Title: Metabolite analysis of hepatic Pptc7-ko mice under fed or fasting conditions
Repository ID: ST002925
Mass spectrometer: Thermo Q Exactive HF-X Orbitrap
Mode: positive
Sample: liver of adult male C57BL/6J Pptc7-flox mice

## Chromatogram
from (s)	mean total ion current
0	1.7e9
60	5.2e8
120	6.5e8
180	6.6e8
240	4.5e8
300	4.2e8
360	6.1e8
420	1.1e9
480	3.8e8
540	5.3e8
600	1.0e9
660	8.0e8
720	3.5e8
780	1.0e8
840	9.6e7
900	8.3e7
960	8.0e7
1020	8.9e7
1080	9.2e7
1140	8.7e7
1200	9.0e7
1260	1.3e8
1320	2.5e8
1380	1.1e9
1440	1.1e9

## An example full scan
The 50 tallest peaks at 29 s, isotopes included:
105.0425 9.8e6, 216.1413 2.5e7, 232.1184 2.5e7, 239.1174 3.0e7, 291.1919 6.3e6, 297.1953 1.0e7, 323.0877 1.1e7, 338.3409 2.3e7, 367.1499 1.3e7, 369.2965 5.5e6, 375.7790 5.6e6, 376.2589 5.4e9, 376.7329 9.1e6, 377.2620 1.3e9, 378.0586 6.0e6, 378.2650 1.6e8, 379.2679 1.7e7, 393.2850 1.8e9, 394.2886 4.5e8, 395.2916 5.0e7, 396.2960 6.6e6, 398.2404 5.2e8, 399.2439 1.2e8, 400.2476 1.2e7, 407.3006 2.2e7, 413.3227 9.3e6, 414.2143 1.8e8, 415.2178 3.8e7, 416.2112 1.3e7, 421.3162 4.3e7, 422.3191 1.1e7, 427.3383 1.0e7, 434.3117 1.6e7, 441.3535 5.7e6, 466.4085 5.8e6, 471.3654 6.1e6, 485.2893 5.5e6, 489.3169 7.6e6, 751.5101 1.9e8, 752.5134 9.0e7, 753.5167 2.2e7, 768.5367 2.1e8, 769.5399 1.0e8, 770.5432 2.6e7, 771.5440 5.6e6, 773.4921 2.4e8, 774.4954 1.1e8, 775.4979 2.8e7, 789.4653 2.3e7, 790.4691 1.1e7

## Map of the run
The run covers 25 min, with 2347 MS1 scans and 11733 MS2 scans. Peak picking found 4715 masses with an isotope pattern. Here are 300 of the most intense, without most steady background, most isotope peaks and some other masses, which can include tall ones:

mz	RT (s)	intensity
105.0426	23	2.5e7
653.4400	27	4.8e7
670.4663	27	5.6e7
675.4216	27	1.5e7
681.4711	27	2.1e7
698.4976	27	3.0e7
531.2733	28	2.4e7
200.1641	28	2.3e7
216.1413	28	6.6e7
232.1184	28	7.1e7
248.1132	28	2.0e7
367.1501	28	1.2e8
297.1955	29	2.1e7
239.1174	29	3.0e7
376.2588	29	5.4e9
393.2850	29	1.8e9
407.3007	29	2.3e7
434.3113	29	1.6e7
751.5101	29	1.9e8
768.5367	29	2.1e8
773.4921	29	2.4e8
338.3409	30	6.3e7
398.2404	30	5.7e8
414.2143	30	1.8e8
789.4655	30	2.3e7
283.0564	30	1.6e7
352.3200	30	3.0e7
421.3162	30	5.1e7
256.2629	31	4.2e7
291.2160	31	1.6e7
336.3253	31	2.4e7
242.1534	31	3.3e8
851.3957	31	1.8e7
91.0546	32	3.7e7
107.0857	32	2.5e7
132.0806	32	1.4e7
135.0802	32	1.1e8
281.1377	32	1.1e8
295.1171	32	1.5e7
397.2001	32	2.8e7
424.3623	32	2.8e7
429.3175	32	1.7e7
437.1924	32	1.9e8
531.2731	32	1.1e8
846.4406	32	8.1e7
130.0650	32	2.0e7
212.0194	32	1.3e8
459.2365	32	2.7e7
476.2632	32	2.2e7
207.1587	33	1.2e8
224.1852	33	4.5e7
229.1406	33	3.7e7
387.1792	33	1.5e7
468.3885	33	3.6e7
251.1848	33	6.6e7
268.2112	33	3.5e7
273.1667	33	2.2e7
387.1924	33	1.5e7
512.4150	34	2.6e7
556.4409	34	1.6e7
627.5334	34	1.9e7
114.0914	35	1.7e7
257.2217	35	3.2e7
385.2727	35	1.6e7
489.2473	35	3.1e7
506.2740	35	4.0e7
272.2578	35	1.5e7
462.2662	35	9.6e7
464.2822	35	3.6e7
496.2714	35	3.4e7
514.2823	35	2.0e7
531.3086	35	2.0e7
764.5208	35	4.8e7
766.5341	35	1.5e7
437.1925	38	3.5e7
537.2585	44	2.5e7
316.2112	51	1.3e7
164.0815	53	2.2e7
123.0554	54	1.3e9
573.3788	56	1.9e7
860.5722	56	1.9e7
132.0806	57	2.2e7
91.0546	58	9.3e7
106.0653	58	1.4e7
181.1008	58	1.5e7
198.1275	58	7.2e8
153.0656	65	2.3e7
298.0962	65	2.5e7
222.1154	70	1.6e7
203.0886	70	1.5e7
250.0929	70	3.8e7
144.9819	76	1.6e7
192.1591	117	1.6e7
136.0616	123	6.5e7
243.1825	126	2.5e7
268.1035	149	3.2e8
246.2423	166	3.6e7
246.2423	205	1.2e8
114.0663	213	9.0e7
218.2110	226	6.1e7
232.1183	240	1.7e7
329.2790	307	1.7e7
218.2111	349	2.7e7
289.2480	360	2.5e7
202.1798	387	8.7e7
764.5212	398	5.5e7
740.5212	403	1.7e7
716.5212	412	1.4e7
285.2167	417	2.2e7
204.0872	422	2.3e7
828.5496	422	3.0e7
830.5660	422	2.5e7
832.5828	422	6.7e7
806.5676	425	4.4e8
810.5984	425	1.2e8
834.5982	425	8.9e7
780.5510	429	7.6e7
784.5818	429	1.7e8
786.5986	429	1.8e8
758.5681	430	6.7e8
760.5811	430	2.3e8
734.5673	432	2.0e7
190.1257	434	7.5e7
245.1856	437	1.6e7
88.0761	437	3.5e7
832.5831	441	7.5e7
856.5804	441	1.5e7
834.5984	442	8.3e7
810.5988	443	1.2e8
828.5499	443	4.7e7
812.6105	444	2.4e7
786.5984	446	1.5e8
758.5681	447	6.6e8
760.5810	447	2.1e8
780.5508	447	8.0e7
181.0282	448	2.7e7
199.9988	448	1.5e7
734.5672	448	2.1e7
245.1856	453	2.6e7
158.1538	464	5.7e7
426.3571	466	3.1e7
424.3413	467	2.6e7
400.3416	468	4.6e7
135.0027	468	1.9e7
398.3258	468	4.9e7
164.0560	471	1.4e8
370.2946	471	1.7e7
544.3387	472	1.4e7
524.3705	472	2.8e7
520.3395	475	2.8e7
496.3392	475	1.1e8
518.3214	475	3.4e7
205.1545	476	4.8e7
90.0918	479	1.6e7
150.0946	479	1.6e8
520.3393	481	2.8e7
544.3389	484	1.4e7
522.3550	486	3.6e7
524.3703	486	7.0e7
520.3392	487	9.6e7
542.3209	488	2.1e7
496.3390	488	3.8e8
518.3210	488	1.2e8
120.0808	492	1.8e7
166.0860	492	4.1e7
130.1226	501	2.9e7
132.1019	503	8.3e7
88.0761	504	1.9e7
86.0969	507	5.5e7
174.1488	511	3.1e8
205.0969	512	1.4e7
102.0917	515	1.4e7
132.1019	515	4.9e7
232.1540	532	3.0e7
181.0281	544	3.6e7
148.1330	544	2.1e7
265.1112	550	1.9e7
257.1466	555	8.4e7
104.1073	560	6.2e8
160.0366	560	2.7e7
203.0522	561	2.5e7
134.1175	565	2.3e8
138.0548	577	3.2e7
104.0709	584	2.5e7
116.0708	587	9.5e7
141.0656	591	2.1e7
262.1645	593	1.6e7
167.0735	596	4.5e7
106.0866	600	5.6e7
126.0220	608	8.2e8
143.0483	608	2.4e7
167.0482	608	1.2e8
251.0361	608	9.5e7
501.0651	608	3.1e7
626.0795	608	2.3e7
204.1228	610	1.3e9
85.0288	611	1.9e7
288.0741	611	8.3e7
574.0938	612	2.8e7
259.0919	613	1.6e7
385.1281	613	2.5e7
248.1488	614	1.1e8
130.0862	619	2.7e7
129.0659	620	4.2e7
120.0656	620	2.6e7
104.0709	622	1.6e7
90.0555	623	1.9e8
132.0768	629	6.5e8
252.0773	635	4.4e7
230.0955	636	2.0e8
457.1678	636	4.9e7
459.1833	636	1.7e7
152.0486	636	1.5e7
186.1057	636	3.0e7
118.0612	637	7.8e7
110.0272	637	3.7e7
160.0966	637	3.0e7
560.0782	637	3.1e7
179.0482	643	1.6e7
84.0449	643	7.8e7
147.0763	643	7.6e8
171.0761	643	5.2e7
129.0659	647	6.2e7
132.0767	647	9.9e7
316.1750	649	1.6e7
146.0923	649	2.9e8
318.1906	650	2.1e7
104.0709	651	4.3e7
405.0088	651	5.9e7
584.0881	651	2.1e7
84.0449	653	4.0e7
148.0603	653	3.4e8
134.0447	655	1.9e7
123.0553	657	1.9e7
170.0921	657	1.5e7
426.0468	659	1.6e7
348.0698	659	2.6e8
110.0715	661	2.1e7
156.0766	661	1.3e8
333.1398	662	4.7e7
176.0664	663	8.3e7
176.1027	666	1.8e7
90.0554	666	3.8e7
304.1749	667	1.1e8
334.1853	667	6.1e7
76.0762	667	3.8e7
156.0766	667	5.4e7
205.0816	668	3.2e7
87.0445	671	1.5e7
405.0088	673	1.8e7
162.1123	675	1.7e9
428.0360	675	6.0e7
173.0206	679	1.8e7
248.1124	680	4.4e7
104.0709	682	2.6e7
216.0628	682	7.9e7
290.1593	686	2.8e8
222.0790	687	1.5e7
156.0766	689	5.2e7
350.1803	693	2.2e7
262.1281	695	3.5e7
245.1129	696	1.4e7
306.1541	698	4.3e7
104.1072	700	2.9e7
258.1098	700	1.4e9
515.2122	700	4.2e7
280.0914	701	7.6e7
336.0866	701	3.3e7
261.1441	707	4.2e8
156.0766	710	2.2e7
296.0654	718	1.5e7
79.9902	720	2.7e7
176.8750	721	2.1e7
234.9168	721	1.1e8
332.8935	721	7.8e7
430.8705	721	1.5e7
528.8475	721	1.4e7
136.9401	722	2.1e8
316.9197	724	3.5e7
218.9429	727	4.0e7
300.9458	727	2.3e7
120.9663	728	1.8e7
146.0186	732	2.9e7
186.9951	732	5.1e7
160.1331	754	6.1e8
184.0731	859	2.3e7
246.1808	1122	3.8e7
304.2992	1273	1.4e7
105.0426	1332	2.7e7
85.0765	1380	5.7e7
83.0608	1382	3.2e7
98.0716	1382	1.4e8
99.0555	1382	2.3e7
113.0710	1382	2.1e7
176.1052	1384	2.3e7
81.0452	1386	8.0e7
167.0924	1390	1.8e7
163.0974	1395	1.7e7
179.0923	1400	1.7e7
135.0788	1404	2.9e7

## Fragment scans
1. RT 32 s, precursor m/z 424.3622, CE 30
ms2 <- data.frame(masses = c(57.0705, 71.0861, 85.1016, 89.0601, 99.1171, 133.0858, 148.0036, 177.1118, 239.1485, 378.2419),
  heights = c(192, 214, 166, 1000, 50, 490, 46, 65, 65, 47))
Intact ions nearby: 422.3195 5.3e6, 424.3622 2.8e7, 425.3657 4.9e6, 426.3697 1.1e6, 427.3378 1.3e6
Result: [M+NH4]+ of C22H46O6; a weak lead is Laureth-5, CCCCCCCCCCCCOCCOCCOCCOCCOCCO or something close to it. (p = 0.69).
Peak formulas, by exact mass:
- 57.0705 = C4H9+
- 71.0861 = C5H11+
- 85.1016 = C6H13+
- 99.1171 = C7H15+
- 239.1485 = C10H23O6+ (C12H27N lost)

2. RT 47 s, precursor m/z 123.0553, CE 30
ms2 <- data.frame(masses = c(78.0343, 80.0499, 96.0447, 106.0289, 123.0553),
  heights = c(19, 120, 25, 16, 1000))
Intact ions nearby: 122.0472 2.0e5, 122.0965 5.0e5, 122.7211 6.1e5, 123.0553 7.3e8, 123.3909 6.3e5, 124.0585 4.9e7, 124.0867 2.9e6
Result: [M+H]+ of C6H6N2O; probably Nicotinamide, NC(=O)c1cccnc1 or a near isomer. (p = 0.73).
Peak formulas, by exact mass:
- 78.0343 = C5H4N+ (CH3NO lost)
- 80.0499 = C5H6N+ (HNCO lost)
- 96.0447 = C5H6NO+ (HCN lost)
- 106.0289 = C6H4NO+ (NH3 lost)
- 123.0553 = C6H7N2O+ (precursor)
Possible structures for C6H6N2O [M+H]+ (probability):
- 0.45 Nicotinamide, NC(=O)c1cccnc1
- 0.55 other

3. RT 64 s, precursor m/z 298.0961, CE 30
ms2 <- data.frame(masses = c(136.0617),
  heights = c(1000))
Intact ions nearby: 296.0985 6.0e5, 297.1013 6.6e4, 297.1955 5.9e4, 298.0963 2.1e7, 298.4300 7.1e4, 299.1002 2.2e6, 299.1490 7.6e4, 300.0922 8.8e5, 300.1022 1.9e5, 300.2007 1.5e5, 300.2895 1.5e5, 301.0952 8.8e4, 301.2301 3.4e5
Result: [M+H]+ of 5'-methylthioadenosine (C11H15N5O3S); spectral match. OC1C(CSC)OC(n2cnc3c(N)ncnc32)C1O. Class: Nucleosides, nucleotides, and analogues / 5-deoxyribonucleosides.
Peak formulas, by exact mass:
- 136.0617 = C5H6N5+ protonated adenine

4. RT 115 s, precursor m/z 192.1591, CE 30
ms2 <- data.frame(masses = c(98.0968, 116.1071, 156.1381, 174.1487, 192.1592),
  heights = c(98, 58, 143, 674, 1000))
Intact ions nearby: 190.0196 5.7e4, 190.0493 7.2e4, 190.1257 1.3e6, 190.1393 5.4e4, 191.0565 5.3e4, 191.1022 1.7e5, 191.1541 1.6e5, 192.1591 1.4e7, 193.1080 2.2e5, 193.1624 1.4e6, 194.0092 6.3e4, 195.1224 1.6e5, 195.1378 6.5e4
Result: Neutral formula C9H21NO3 ([M+H]+); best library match Triisopropanolamine, SMILES CC(O)CN(CC(C)O)CC(C)O.
Peak formulas, by exact mass:
- 98.0968 = C6H12N+
- 116.1071 = C6H14NO+ (C3H8O2 lost)
- 156.1381 = C9H18NO+ (2 H2O lost)
- 174.1487 = C9H20NO2+ (H2O lost)
- 192.1592 = C9H22NO3+ (precursor)

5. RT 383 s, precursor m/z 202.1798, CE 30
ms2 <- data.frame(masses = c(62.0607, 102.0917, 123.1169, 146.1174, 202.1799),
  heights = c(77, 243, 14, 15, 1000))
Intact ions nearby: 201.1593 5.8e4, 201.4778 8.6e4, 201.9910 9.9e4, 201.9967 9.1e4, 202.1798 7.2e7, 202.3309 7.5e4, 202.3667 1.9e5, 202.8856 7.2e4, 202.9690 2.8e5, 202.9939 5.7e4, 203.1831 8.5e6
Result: Likely 4-Hydroxy-1-(2-hydroxyethyl)-2,2,6,6-tetramethylpiperidine, CC1(C)CC(O)CC(C)(C)N1CCO (C11H23NO2, [M+H]+). (p = 0.78). Class: Piperidines.
Peak formulas, by exact mass:
- 62.0607 = C2H8NO+ (C9H16O lost)
- 102.0917 = C5H12NO+ (C6H12O lost)
- 123.1169 = C9H15+
- 146.1174 = C7H16NO2+ (C4H8 lost)
- 202.1799 = C11H24NO2+ (precursor)
Possible structures for C11H23NO2 [M+H]+ (probability):
- 0.78 4-Hydroxy-1-(2-hydroxyethyl)-2,2,6,6-tetramethylpiperidine, CC1(C)CC(O)CC(C)(C)N1CCO
- 0.04 1-(2-hydroxyethyl)-2,2,5,6-tetramethylpiperidin-4-ol, CC1C(O)CC(C)(C)N(CCO)C1C
- 0.04 1-(2-hydroxyethyl)-2,2,5,5-tetramethylpiperidin-4-ol, CC1(C)CN(CCO)C(C)(C)CC1O
- 0.14 other

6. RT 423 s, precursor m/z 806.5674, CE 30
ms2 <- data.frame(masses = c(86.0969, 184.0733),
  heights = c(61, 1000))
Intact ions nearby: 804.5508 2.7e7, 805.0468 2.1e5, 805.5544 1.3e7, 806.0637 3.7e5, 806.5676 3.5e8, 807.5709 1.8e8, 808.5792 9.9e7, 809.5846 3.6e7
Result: Lipid PC 38:6 (C46H80NO8P, [M+H]+); chains and positions are not fixed. (p = 0.97).
Peak formulas, by exact mass:
- 86.0969 = C5H12N+
- 184.0733 = C5H15NO4P+

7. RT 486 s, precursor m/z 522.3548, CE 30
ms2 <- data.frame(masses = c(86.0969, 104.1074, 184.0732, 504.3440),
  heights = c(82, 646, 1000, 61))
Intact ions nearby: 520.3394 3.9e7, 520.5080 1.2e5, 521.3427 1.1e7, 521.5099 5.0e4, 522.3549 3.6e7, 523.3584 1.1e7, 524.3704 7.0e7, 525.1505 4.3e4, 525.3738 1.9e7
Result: [M+H]+ of LPC 18:1, C26H52NO7P (rule-based lipid annotation).
Peak formulas, by exact mass:
- 86.0969 = C5H12N+
- 104.1074 = C5H14NO+
- 184.0732 = C5H15NO4P+
- 504.3440 = C26H51NO6P+ (H2O lost)

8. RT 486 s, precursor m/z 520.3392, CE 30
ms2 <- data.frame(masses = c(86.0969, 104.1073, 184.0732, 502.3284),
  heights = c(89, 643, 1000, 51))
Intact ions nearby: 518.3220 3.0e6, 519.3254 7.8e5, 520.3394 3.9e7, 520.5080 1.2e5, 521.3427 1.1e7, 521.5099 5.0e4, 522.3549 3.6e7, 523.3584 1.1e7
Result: Level 3: LPC 18:2 | C26H50NO7P | [M+H]+.
Peak formulas, by exact mass:
- 86.0969 = C5H12N+
- 104.1073 = C5H14NO+
- 184.0732 = C5H15NO4P+
- 502.3284 = C26H49NO6P+ (H2O lost)

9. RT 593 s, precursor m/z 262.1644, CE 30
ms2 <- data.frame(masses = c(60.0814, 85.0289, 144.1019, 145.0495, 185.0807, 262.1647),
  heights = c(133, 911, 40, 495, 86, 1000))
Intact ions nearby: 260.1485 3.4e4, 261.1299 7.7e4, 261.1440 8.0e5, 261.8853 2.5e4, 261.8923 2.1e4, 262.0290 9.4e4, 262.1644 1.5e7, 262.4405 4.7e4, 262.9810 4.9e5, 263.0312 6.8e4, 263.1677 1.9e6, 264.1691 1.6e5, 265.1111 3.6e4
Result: Level 3: CAR 5:0;O | C12H23NO5 | [M+H]+.
Peak formulas, by exact mass:
- 60.0814 = C3H10N+
- 85.0289 = C4H5O2+ (C8H19NO3 lost)
- 144.1019 = C7H14NO2+ (C5H10O3 lost)
- 145.0495 = C6H9O4+ (C6H15NO lost)
- 185.0807 = C9H13O4+
- 262.1647 = C12H24NO5+ (precursor)

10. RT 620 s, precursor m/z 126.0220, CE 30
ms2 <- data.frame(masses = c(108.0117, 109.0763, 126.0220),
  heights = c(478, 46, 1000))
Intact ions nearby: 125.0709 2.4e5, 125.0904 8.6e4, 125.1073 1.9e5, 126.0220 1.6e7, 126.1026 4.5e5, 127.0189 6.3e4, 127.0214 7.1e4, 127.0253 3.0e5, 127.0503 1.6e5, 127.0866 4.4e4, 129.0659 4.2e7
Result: C2H7NO3S, seen as [M+H]+; assigned to Taurine, NCCS(=O)(=O)O. (p = 0.94). Class: Organic sulfonic acids and derivatives.
Peak formulas, by exact mass:
- 108.0117 = C2H6NO2S+ (H2O lost)
- 126.0220 = C2H8NO3S+ (precursor)
Possible structures for C2H7NO3S [M+H]+ (probability):
- 0.94 Taurine, NCCS(=O)(=O)O
- 0.06 other

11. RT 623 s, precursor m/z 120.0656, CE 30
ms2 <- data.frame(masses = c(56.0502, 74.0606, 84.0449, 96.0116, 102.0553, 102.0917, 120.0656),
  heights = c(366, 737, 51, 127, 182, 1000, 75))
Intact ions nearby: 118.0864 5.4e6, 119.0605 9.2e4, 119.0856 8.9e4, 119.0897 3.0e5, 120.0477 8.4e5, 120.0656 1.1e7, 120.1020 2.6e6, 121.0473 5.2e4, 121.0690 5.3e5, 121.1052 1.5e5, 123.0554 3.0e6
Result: Likely threonine, CC(O)C(N)C(=O)O (C4H9NO3, [M+H]+). (p = 0.81). Class: Carboxylic acids and derivatives.
Peak formulas, by exact mass:
- 56.0502 = C3H6N+ (CH2O2 + H2O lost)
- 74.0606 = C3H8NO+ (CH2O2 lost)
- 84.0449 = C4H6NO+ (2 H2O lost)
- 102.0553 = C4H8NO2+ (H2O lost)
- 120.0656 = C4H10NO3+ (precursor)
Possible structures for C4H9NO3 [M+H]+ (probability):
- 0.81 threonine, CC(O)C(N)C(=O)O
- 0.19 other

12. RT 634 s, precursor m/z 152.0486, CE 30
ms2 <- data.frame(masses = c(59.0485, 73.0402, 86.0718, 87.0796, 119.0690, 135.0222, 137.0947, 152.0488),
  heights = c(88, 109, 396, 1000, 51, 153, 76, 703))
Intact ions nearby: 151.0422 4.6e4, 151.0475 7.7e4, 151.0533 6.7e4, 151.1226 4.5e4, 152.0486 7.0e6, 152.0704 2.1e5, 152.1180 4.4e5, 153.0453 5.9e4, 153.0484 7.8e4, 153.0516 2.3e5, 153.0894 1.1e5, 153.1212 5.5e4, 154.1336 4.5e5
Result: [M+H]+ of C3H9N3O2S; best candidate, uncertain: hypotaurocyamine, N=C(N)NCCS(=O)O. (p = 0.68).
Peak formulas, by exact mass:
- 73.0402 = C2H5N2O+ (CH5NOS lost)
- 86.0718 = C3H8N3+ (H2O2S lost)
- 135.0222 = C3H7N2O2S+ (NH3 lost)
- 152.0488 = C3H10N3O2S+ (precursor)
Possible structures for C3H9N3O2S [M+H]+ (probability):
- 0.68 hypotaurocyamine, N=C(N)NCCS(=O)O
- 0.32 other

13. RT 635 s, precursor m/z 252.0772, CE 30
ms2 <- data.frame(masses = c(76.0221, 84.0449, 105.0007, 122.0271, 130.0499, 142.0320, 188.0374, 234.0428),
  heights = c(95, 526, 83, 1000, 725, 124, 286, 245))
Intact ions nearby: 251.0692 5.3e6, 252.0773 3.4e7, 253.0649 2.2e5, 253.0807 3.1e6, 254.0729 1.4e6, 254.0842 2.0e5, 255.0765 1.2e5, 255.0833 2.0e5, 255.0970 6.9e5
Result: Likely Ergothioneine, C[N+](C)(C)C(Cc1cnc([S-])[nH]1)C(=O)O (C9H15N3O2S, [M+Na]+). (p = 0.72). Class: Carboxylic acids and derivatives. This ion alone may not settle the call.
Peak formulas, by exact mass:
- 76.0221 = C2H6NS+ (C7H9N2NaO2 lost)
- 84.0449 = C4H6NO+ (C5H9N2NaOS lost)
- 105.0007 = C3H5O2S+ (C6H10N3Na lost)
- 122.0271 = C3H8NO2S+ (C6H7N2Na lost)
- 130.0499 = C6H7N2Na+•
- 142.0320 = C6H8NOS+ (C3H7N2NaO lost)

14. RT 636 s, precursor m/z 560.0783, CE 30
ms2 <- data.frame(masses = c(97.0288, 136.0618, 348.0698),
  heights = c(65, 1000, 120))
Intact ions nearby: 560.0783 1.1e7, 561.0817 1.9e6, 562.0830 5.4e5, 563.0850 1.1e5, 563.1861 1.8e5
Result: [M+H]+ of C15H23N5O14P2: Adenosine 5'-diphosphoribose, Nc1ncnc2c1ncn2C1OC(COP(=O)(O)OP(=O)(O)OCC(O)C(O)C(O)C=O)C(O)C1O, or an isomer much like it. (p = 1.00). Class: Purine nucleotides.
Peak formulas, by exact mass:
- 97.0288 = C5H5O2+
- 136.0618 = C5H6N5+
Possible structures for C15H23N5O14P2 [M+H]+ (probability):
- 0.13 Adenosine 5'-diphosphoribose, Nc1ncnc2c1ncn2C1OC(COP(=O)(O)OP(=O)(O)OCC2OC(O)C(O)C2O)C(O)C1O
- 0.87 other

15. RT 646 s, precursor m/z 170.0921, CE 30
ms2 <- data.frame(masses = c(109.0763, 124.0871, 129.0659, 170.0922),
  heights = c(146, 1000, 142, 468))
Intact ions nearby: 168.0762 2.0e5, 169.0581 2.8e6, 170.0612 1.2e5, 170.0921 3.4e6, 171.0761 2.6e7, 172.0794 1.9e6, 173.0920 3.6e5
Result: [M+H]+ of C7H11N3O2: 1-Methyl-L-histidine, Cn1cnc(CC(N)C(=O)O)c1, or an isomer much like it. (p = 0.92).
Peak formulas, by exact mass:
- 109.0763 = C6H9N2+ (CH3NO2 lost)
- 124.0871 = C6H10N3+ (CH2O2 lost)
- 129.0659 = C5H9N2O2+ (C2H3N lost)
- 170.0922 = C7H12N3O2+ (precursor)
Possible structures for C7H11N3O2 [M+H]+ (probability):
- 0.42 1-Methyl-L-histidine, Cn1cnc(CC(N)C(=O)O)c1
- 0.58 other

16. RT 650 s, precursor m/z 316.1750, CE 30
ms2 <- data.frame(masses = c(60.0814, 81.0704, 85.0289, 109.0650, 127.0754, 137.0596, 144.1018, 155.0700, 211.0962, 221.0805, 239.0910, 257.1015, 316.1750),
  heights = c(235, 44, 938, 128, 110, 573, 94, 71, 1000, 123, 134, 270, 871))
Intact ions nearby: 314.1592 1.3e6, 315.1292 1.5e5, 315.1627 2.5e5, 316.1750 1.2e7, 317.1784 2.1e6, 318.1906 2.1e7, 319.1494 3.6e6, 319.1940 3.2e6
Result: Level 3: CAR 8:2;O2 | C15H25NO6 | [M+H]+. Only the carbons, unsaturation and extra oxygens of the chain are known.
Peak formulas, by exact mass:
- 60.0814 = C3H10N+
- 81.0704 = C6H9+
- 85.0289 = C4H5O2+
- 109.0650 = C7H9O+
- 127.0754 = C7H11O2+ (C8H15NO4 lost)
- 137.0596 = C8H9O2+ (C7H17NO4 lost)
- 144.1018 = C7H14NO2+ (C8H12O4 lost)
- 155.0700 = C8H11O3+ (C7H15NO3 lost)
- 211.0962 = C11H15O4+ (C4H11NO2 lost)
- 221.0805 = C12H13O4+
- 239.0910 = C12H15O5+
- 257.1015 = C12H17O6+ (C3H9N lost)
- 316.1750 = C15H26NO6+ (precursor)

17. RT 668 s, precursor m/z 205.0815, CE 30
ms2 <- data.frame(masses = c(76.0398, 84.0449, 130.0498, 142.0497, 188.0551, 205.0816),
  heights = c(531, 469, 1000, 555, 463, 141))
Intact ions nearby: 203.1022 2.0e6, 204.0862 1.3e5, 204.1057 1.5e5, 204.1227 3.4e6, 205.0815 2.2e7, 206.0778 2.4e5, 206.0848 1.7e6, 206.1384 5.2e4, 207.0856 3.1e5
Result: C7H12N2O5, seen as [M+H]+. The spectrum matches Glutamylglycine, NC(CCC(=O)NCC(=O)O)C(=O)O (MSI level 2).
Peak formulas, by exact mass:
- 76.0398 = C2H6NO2+ (C5H7NO3 lost)
- 84.0449 = C4H6NO+ (C3H7NO4 lost)
- 130.0498 = C5H8NO3+ (C2H5NO2 lost)
- 142.0497 = C6H8NO3+ (CH5NO2 lost)
- 188.0551 = C7H10NO5+ (NH3 lost)
- 205.0816 = C7H13N2O5+ (precursor)

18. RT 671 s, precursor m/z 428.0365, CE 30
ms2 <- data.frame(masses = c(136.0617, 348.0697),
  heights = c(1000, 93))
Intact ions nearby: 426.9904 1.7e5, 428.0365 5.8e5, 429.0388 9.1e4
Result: Neutral formula C10H15N5O10P2 ([M+H]+); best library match Adenosine 5'-diphosphate, SMILES Nc1ncnc2c1ncn2C1OC(COP(=O)(O)OP(=O)(O)O)C(O)C1O. Could also be Adenosine 3',5'-diphosphate (Nc1ncnc2c1ncn2C1OC(COP(=O)(O)O)C(OP(=O)(O)O)C1O).
Peak formulas, by exact mass:
- 136.0617 = C5H6N5+
- 348.0697 = C10H15N5O7P+ (HPO3 lost)

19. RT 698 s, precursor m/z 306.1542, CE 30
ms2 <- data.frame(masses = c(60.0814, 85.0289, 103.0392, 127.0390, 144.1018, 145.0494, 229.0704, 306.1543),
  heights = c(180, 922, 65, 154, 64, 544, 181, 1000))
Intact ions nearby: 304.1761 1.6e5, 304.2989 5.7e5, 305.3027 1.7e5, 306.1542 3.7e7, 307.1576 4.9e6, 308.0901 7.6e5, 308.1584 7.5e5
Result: Probably CAR 6:1;O3, C13H23NO7, as [M+H]+. (p = 0.85).
Peak formulas, by exact mass:
- 60.0814 = C3H10N+
- 85.0289 = C4H5O2+
- 103.0392 = C4H7O3+
- 127.0390 = C6H7O3+ (C7H17NO4 lost)
- 144.1018 = C7H14NO2+ (C6H10O5 lost)
- 145.0494 = C6H9O4+ (C7H15NO3 lost)
- 229.0704 = C10H13O6+
- 306.1543 = C13H24NO7+ (precursor)

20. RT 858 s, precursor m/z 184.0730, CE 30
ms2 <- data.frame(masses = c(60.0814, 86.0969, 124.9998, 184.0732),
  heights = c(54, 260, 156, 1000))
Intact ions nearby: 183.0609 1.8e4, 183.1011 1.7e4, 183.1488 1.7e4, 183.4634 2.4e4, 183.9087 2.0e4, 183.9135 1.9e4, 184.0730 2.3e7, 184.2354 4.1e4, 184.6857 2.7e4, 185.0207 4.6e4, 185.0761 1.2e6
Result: [M]+ of C5H15NO4P; best candidate, uncertain: Phosphocholine, C[N+](C)(C)CCOP(=O)([O-])O. (p = 0.68).
Peak formulas, by exact mass:
- 60.0814 = C3H10N+ (C2H5O4P lost)
- 86.0969 = C5H12N+ (H3PO4 lost)
- 124.9998 = C2H6O4P+ (C3H9N lost)
- 184.0732 = C5H15NO4P+ (precursor)
Possible structures for C5H14NO4P [M]+ (probability):
- 0.68 Phosphocholine, C[N+](C)(C)CCOP(=O)([O-])O
- 0.32 other

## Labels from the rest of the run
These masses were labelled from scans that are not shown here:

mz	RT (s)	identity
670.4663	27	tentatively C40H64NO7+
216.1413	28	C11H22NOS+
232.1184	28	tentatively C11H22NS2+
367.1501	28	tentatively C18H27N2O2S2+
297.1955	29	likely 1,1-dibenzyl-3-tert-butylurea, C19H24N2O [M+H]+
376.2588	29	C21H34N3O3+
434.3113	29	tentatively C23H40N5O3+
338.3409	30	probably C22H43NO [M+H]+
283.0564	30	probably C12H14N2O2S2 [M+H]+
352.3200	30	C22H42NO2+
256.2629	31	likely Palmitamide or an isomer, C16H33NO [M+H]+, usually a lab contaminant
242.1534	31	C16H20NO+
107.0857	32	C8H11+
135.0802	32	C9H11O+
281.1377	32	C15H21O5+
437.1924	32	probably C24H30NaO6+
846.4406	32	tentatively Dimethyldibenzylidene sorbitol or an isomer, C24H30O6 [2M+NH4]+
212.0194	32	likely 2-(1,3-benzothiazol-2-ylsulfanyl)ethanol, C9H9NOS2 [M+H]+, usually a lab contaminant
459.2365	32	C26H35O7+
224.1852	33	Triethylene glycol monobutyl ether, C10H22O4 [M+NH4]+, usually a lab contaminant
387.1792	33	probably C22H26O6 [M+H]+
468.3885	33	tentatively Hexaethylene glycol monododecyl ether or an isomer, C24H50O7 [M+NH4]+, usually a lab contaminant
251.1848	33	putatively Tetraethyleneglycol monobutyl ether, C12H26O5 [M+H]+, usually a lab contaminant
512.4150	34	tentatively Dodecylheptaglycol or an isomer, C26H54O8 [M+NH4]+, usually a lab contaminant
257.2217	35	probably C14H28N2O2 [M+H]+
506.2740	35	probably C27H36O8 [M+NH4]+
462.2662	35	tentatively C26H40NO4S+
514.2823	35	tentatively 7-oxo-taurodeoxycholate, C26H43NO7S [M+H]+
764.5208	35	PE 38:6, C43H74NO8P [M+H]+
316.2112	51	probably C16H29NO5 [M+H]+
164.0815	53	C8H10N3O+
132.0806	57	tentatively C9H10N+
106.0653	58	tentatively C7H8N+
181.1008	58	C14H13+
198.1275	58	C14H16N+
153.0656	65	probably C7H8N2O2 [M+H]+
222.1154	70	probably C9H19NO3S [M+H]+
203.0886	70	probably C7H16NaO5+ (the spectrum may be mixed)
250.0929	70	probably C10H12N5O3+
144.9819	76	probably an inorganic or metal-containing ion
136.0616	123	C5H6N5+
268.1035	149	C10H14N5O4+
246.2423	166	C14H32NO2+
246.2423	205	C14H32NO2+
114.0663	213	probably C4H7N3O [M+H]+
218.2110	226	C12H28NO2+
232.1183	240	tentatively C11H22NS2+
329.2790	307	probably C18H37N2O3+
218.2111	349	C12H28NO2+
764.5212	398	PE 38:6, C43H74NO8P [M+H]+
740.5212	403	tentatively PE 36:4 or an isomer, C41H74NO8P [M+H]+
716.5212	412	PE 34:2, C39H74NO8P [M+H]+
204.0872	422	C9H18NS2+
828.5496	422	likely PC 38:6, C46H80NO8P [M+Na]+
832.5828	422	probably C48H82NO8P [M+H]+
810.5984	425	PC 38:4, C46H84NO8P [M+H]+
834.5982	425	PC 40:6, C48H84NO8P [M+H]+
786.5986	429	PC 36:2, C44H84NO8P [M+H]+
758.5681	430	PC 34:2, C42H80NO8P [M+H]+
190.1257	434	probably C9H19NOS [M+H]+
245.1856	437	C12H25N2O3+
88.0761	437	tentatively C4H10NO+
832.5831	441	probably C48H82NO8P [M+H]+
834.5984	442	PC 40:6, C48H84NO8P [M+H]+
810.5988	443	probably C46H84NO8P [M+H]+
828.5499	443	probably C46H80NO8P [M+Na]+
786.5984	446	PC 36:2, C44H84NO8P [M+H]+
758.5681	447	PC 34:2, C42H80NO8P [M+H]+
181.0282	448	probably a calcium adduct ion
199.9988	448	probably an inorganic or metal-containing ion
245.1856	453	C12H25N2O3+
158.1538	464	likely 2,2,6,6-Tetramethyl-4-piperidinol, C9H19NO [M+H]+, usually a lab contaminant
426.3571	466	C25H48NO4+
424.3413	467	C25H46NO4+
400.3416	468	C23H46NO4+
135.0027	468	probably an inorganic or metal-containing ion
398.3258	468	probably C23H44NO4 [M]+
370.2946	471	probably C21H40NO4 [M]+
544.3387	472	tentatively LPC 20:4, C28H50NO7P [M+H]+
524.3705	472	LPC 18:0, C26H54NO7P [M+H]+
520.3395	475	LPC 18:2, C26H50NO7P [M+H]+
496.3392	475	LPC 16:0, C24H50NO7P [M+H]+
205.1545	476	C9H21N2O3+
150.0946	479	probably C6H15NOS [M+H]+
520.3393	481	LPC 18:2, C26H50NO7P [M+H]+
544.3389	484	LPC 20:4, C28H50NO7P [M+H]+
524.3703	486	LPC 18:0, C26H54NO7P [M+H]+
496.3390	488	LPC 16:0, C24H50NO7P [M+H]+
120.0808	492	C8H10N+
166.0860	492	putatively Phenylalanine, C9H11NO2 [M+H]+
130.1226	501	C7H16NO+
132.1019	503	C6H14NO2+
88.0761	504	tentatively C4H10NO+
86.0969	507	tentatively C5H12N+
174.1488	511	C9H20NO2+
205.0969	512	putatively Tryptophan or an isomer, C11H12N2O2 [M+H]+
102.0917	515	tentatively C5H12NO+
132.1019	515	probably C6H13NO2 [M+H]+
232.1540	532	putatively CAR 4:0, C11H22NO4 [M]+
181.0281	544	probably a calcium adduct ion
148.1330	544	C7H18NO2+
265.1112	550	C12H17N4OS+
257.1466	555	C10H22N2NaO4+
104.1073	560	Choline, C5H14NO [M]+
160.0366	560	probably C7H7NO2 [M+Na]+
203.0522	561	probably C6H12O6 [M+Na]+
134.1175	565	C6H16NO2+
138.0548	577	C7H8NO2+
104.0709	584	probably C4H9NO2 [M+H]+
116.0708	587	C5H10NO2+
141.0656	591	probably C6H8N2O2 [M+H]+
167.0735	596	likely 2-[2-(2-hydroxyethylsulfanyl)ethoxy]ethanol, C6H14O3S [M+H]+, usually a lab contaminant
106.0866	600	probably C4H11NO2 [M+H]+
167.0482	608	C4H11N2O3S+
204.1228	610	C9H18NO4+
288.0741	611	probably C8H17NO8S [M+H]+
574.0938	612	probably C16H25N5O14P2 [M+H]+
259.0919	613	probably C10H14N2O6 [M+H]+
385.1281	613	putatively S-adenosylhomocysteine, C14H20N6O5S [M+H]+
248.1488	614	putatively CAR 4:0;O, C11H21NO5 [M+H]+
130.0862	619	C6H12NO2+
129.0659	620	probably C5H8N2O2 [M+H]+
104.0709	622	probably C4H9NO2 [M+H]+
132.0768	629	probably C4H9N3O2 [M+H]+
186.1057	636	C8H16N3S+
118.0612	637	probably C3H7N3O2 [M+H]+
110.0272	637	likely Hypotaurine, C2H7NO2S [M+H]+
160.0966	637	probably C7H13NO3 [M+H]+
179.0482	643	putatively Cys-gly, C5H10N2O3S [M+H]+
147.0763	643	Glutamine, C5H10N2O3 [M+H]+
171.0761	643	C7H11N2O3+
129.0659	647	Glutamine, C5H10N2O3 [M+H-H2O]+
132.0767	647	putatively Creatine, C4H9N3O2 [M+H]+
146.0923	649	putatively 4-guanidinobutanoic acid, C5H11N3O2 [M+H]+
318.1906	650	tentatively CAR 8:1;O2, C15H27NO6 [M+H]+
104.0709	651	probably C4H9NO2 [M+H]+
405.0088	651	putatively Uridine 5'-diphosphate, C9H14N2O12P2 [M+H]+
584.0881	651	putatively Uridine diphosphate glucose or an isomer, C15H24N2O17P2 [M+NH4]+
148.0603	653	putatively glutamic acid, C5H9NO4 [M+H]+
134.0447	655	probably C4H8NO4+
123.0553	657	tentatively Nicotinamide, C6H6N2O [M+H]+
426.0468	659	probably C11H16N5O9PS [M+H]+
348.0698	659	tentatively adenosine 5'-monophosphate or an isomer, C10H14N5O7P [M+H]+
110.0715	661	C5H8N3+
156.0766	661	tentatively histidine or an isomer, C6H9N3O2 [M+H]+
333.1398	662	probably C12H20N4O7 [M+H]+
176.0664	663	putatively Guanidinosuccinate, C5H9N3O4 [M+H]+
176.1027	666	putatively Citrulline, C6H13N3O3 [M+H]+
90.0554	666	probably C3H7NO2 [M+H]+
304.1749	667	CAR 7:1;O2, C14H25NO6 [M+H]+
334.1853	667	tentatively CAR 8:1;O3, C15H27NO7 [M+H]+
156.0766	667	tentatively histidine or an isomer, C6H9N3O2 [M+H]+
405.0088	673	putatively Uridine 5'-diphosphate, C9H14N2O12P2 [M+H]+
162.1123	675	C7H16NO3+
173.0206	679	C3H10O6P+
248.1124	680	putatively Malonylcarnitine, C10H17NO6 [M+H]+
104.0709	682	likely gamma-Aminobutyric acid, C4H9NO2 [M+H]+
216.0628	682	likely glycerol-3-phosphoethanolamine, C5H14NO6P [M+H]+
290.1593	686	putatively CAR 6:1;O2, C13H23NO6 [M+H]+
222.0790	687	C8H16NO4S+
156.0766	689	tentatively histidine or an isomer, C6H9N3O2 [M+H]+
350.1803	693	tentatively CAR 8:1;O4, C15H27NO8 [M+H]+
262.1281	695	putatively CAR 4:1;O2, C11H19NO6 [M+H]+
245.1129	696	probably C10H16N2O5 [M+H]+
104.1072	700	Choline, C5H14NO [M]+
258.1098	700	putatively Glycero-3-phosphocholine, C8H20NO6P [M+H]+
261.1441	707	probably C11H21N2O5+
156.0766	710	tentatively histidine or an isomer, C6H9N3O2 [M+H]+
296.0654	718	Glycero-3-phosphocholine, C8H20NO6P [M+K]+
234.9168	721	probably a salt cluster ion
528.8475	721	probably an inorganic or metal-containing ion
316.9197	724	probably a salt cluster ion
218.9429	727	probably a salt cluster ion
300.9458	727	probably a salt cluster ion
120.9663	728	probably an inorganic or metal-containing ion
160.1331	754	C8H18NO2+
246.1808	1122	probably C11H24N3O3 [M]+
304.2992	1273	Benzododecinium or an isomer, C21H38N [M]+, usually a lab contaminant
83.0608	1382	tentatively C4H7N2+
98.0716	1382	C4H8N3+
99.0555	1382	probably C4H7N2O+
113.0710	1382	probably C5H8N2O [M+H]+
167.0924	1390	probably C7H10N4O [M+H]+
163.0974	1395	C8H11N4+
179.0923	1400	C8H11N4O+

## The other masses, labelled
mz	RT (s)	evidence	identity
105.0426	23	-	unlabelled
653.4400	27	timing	probably [M+H]+ of the molecule that gives 670.4663 (tentatively C40H60O7)
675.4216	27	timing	probably [M+Na]+ of the molecule that gives 670.4663 (tentatively C40H60O7)
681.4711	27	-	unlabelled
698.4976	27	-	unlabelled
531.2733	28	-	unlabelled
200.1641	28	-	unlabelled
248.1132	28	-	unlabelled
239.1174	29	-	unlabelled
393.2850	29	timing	probably [M+NH4]+ of the molecule that gives 376.2588 (C21H33N3O3)
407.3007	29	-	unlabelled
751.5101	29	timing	probably [2M+H]+ of the molecule that gives 376.2588 (C21H33N3O3)
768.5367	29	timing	probably [2M+NH4]+ of the molecule that gives 376.2588 (C21H33N3O3)
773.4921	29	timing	probably [2M+Na]+ of the molecule that gives 376.2588 (C21H33N3O3)
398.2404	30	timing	probably [M+Na]+ of the molecule that gives 376.2588 (C21H33N3O3)
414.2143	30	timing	probably [M+K]+ of the molecule that gives 376.2588 (C21H33N3O3)
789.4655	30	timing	probably [2M+K]+ of the molecule that gives 376.2588 (C21H33N3O3)
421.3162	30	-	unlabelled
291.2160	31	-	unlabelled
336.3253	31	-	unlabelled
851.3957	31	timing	probably [2M+Na]+ of the molecule that gives 846.4406 (tentatively Dimethyldibenzylidene sorbitol or an isomer)
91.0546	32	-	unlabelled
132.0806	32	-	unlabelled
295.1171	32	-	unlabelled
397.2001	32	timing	probably [M+H-H2O]+ of the molecule that gives 846.4406 (tentatively Dimethyldibenzylidene sorbitol or an isomer)
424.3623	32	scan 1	tentatively Laureth-5 or an isomer, C22H46O6 [M+NH4]+, usually a lab contaminant
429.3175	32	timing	probably [M+Na]+ of the molecule that gives 424.3623 (tentatively Laureth-5 or an isomer), usually a lab contaminant
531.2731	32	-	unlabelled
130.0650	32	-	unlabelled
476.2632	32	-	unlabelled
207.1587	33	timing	probably [M+H]+ of the molecule that gives 224.1852 (Triethylene glycol monobutyl ether), usually a lab contaminant
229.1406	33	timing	probably [M+Na]+ of the molecule that gives 224.1852 (Triethylene glycol monobutyl ether), usually a lab contaminant
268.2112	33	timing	probably [M+NH4]+ of the molecule that gives 251.1848 (putatively Tetraethyleneglycol monobutyl ether), usually a lab contaminant
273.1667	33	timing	probably [M+Na]+ of the molecule that gives 251.1848 (putatively Tetraethyleneglycol monobutyl ether), usually a lab contaminant
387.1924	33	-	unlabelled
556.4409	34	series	probably a PEG-type polymer or detergent, one of a series with steps of C2H4O
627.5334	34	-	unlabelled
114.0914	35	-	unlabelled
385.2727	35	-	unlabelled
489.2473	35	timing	probably [M+H]+ of the molecule that gives 506.2740 (C27H36O8)
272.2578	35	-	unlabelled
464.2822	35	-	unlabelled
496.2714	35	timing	probably [M+H-H2O]+ of the molecule that gives 514.2823 (tentatively 7-oxo-taurodeoxycholate)
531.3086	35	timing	probably [M+NH4]+ of the molecule that gives 514.2823 (tentatively 7-oxo-taurodeoxycholate)
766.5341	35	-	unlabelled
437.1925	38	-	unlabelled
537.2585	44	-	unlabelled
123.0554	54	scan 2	likely Nicotinamide or an isomer, C6H6N2O [M+H]+
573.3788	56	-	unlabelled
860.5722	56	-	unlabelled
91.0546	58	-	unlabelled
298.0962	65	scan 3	putatively 5'-methylthioadenosine, C11H15N5O3S [M+H]+
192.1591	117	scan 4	putatively Triisopropanolamine, C9H21NO3 [M+H]+, usually a lab contaminant
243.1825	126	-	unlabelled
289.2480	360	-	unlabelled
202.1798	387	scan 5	likely 4-Hydroxy-1-(2-hydroxyethyl)-2,2,6,6-tetramethylpiperidine, C11H23NO2 [M+H]+, usually a lab contaminant
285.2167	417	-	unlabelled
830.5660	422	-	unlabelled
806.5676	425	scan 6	PC 38:6, C46H80NO8P [M+H]+
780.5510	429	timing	probably [M+Na]+ of the molecule that gives 758.5681 (PC 34:2)
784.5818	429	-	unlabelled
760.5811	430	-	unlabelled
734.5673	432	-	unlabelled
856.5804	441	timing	probably [M+Na]+ of the molecule that gives 834.5984 (PC 40:6)
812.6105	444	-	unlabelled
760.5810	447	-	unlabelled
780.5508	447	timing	probably [M+Na]+ of the molecule that gives 758.5681 (PC 34:2)
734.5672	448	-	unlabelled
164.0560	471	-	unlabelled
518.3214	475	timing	probably [M+Na]+ of the molecule that gives 496.3392 (LPC 16:0)
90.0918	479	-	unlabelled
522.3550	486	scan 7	LPC 18:1, C26H52NO7P [M+H]+
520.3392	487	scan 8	LPC 18:2, C26H50NO7P [M+H]+
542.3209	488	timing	probably [M+Na]+ of the molecule that gives 520.3392 (LPC 18:2)
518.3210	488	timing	probably [M+Na]+ of the molecule that gives 496.3390 (LPC 16:0)
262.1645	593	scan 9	CAR 5:0;O, C12H23NO5 [M+H]+
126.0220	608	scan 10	Taurine, C2H7NO3S [M+H]+
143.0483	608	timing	probably [M+NH4]+ of the molecule that gives 126.0220 (Taurine)
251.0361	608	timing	probably [2M+H]+ of the molecule that gives 126.0220 (Taurine)
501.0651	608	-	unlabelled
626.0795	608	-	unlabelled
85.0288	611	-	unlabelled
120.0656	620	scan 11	likely threonine, C4H9NO3 [M+H]+
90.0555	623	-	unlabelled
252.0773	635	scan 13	likely Ergothioneine, C9H15N3O2S [M+Na]+
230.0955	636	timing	probably [M+H]+ of the molecule that gives 252.0773 (likely Ergothioneine)
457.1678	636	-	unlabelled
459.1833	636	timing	probably [2M+H]+ of the molecule that gives 252.0773 (likely Ergothioneine)
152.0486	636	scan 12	tentatively hypotaurocyamine, C3H9N3O2S [M+H]+
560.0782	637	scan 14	Adenosine 5'-diphosphoribose or an isomer, C15H23N5O14P2 [M+H]+
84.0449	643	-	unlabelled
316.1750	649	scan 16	CAR 8:2;O2, C15H25NO6 [M+H]+
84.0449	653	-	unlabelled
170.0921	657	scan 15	1-Methyl-L-histidine or an isomer, C7H11N3O2 [M+H]+
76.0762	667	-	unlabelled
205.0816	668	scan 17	putatively Glutamylglycine, C7H12N2O5 [M+H]+
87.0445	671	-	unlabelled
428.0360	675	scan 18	putatively Adenosine 5'-diphosphate or an isomer, C10H15N5O10P2 [M+H]+
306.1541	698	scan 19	likely CAR 6:1;O3, C13H23NO7 [M+H]+
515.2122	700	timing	probably [2M+H]+ of the molecule that gives 258.1098 (putatively Glycero-3-phosphocholine)
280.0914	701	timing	probably [M+Na]+ of the molecule that gives 258.1098 (putatively Glycero-3-phosphocholine)
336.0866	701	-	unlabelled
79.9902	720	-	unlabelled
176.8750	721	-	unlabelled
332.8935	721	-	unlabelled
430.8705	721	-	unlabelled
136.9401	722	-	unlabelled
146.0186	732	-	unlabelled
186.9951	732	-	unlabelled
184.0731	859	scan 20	tentatively Phosphocholine, C5H15NO4P [M]+
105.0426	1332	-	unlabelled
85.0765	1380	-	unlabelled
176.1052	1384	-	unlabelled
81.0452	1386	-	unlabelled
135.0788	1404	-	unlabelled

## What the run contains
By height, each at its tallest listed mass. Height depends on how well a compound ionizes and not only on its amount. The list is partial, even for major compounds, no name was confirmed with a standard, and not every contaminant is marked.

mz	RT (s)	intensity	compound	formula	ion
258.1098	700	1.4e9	putatively Glycero-3-phosphocholine	C8H20NO6P	[M+H]+
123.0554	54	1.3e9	likely Nicotinamide or an isomer	C6H6N2O	[M+H]+
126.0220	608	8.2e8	Taurine	C2H7NO3S	[M+H]+
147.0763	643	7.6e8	Glutamine	C5H10N2O3	[M+H]+
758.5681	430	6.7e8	PC 34:2	C42H80NO8P	[M+H]+
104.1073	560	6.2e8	Choline	C5H14NO	[M]+
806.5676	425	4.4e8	PC 38:6	C46H80NO8P	[M+H]+
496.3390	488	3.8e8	LPC 16:0	C24H50NO7P	[M+H]+
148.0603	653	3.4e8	putatively glutamic acid	C5H9NO4	[M+H]+
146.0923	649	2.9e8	putatively 4-guanidinobutanoic acid	C5H11N3O2	[M+H]+
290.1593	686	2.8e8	putatively CAR 6:1;O2	C13H23NO6	[M+H]+
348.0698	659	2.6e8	tentatively adenosine 5'-monophosphate or an isomer	C10H14N5O7P	[M+H]+
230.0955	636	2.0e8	likely Ergothioneine	C9H15N3O2S	probably [M+H]+
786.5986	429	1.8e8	PC 36:2	C44H84NO8P	[M+H]+
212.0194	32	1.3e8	likely 2-(1,3-benzothiazol-2-ylsulfanyl)ethanol, usually a lab contaminant	C9H9NOS2	[M+H]+
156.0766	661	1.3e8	tentatively histidine or an isomer	C6H9N3O2	[M+H]+
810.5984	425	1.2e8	PC 38:4	C46H84NO8P	[M+H]+
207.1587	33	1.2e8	Triethylene glycol monobutyl ether, usually a lab contaminant	C10H22O4	probably [M+H]+
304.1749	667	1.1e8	CAR 7:1;O2	C14H25NO6	[M+H]+
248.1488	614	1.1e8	putatively CAR 4:0;O	C11H21NO5	[M+H]+
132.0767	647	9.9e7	putatively Creatine	C4H9N3O2	[M+H]+
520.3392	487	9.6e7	LPC 18:2	C26H50NO7P	[M+H]+
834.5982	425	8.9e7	PC 40:6	C48H84NO8P	[M+H]+
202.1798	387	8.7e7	likely 4-Hydroxy-1-(2-hydroxyethyl)-2,2,6,6-tetramethylpiperidine, usually a lab contaminant	C11H23NO2	[M+H]+
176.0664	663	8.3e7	putatively Guanidinosuccinate	C5H9N3O4	[M+H]+
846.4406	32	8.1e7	tentatively Dimethyldibenzylidene sorbitol or an isomer	C24H30O6	[2M+NH4]+
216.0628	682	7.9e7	likely glycerol-3-phosphoethanolamine	C5H14NO6P	[M+H]+
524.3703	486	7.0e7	LPC 18:0	C26H54NO7P	[M+H]+
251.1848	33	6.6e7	putatively Tetraethyleneglycol monobutyl ether, usually a lab contaminant	C12H26O5	[M+H]+
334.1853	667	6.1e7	tentatively CAR 8:1;O3	C15H27NO7	[M+H]+
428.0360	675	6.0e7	putatively Adenosine 5'-diphosphate or an isomer	C10H15N5O10P2	[M+H]+
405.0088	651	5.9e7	putatively Uridine 5'-diphosphate	C9H14N2O12P2	[M+H]+
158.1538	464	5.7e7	likely 2,2,6,6-Tetramethyl-4-piperidinol, usually a lab contaminant	C9H19NO	[M+H]+
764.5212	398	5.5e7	PE 38:6	C43H74NO8P	[M+H]+
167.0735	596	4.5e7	likely 2-[2-(2-hydroxyethylsulfanyl)ethoxy]ethanol, usually a lab contaminant	C6H14O3S	[M+H]+
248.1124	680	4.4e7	putatively Malonylcarnitine	C10H17NO6	[M+H]+
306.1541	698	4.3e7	likely CAR 6:1;O3	C13H23NO7	[M+H]+
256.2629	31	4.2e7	likely Palmitamide or an isomer, usually a lab contaminant	C16H33NO	[M+H]+
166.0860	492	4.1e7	putatively Phenylalanine	C9H11NO2	[M+H]+
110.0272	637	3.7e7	likely Hypotaurine	C2H7NO2S	[M+H]+
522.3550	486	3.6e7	LPC 18:1	C26H52NO7P	[M+H]+
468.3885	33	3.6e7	tentatively Hexaethylene glycol monododecyl ether or an isomer, usually a lab contaminant	C24H50O7	[M+NH4]+
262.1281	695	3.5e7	putatively CAR 4:1;O2	C11H19NO6	[M+H]+
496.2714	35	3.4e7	tentatively 7-oxo-taurodeoxycholate	C26H43NO7S	probably [M+H-H2O]+
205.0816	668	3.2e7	putatively Glutamylglycine	C7H12N2O5	[M+H]+
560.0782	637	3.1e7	Adenosine 5'-diphosphoribose or an isomer	C15H23N5O14P2	[M+H]+
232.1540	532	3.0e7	putatively CAR 4:0	C11H22NO4	[M]+
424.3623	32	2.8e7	tentatively Laureth-5 or an isomer, usually a lab contaminant	C22H46O6	[M+NH4]+
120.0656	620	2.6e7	likely threonine	C4H9NO3	[M+H]+
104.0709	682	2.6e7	likely gamma-Aminobutyric acid	C4H9NO2	[M+H]+
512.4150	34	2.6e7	tentatively Dodecylheptaglycol or an isomer, usually a lab contaminant	C26H54O8	[M+NH4]+
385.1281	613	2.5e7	putatively S-adenosylhomocysteine	C14H20N6O5S	[M+H]+
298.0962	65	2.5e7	putatively 5'-methylthioadenosine	C11H15N5O3S	[M+H]+
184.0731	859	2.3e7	tentatively Phosphocholine	C5H15NO4P	[M]+
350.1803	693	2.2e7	tentatively CAR 8:1;O4	C15H27NO8	[M+H]+
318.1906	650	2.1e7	tentatively CAR 8:1;O2	C15H27NO6	[M+H]+
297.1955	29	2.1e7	likely 1,1-dibenzyl-3-tert-butylurea	C19H24N2O	[M+H]+
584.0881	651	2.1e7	putatively Uridine diphosphate glucose or an isomer	C15H24N2O17P2	[M+NH4]+
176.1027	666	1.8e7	putatively Citrulline	C6H13N3O3	[M+H]+
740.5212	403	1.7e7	tentatively PE 36:4 or an isomer	C41H74NO8P	[M+H]+
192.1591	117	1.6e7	putatively Triisopropanolamine, usually a lab contaminant	C9H21NO3	[M+H]+
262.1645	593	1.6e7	CAR 5:0;O	C12H23NO5	[M+H]+
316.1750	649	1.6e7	CAR 8:2;O2	C15H25NO6	[M+H]+
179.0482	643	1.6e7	putatively Cys-gly	C5H10N2O3S	[M+H]+
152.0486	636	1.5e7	tentatively hypotaurocyamine	C3H9N3O2S	[M+H]+
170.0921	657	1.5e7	1-Methyl-L-histidine or an isomer	C7H11N3O2	[M+H]+
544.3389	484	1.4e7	LPC 20:4	C28H50NO7P	[M+H]+
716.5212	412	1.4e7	PE 34:2	C39H74NO8P	[M+H]+
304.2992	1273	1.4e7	Benzododecinium or an isomer, usually a lab contaminant	C21H38N	[M]+
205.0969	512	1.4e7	putatively Tryptophan or an isomer	C11H12N2O2	[M+H]+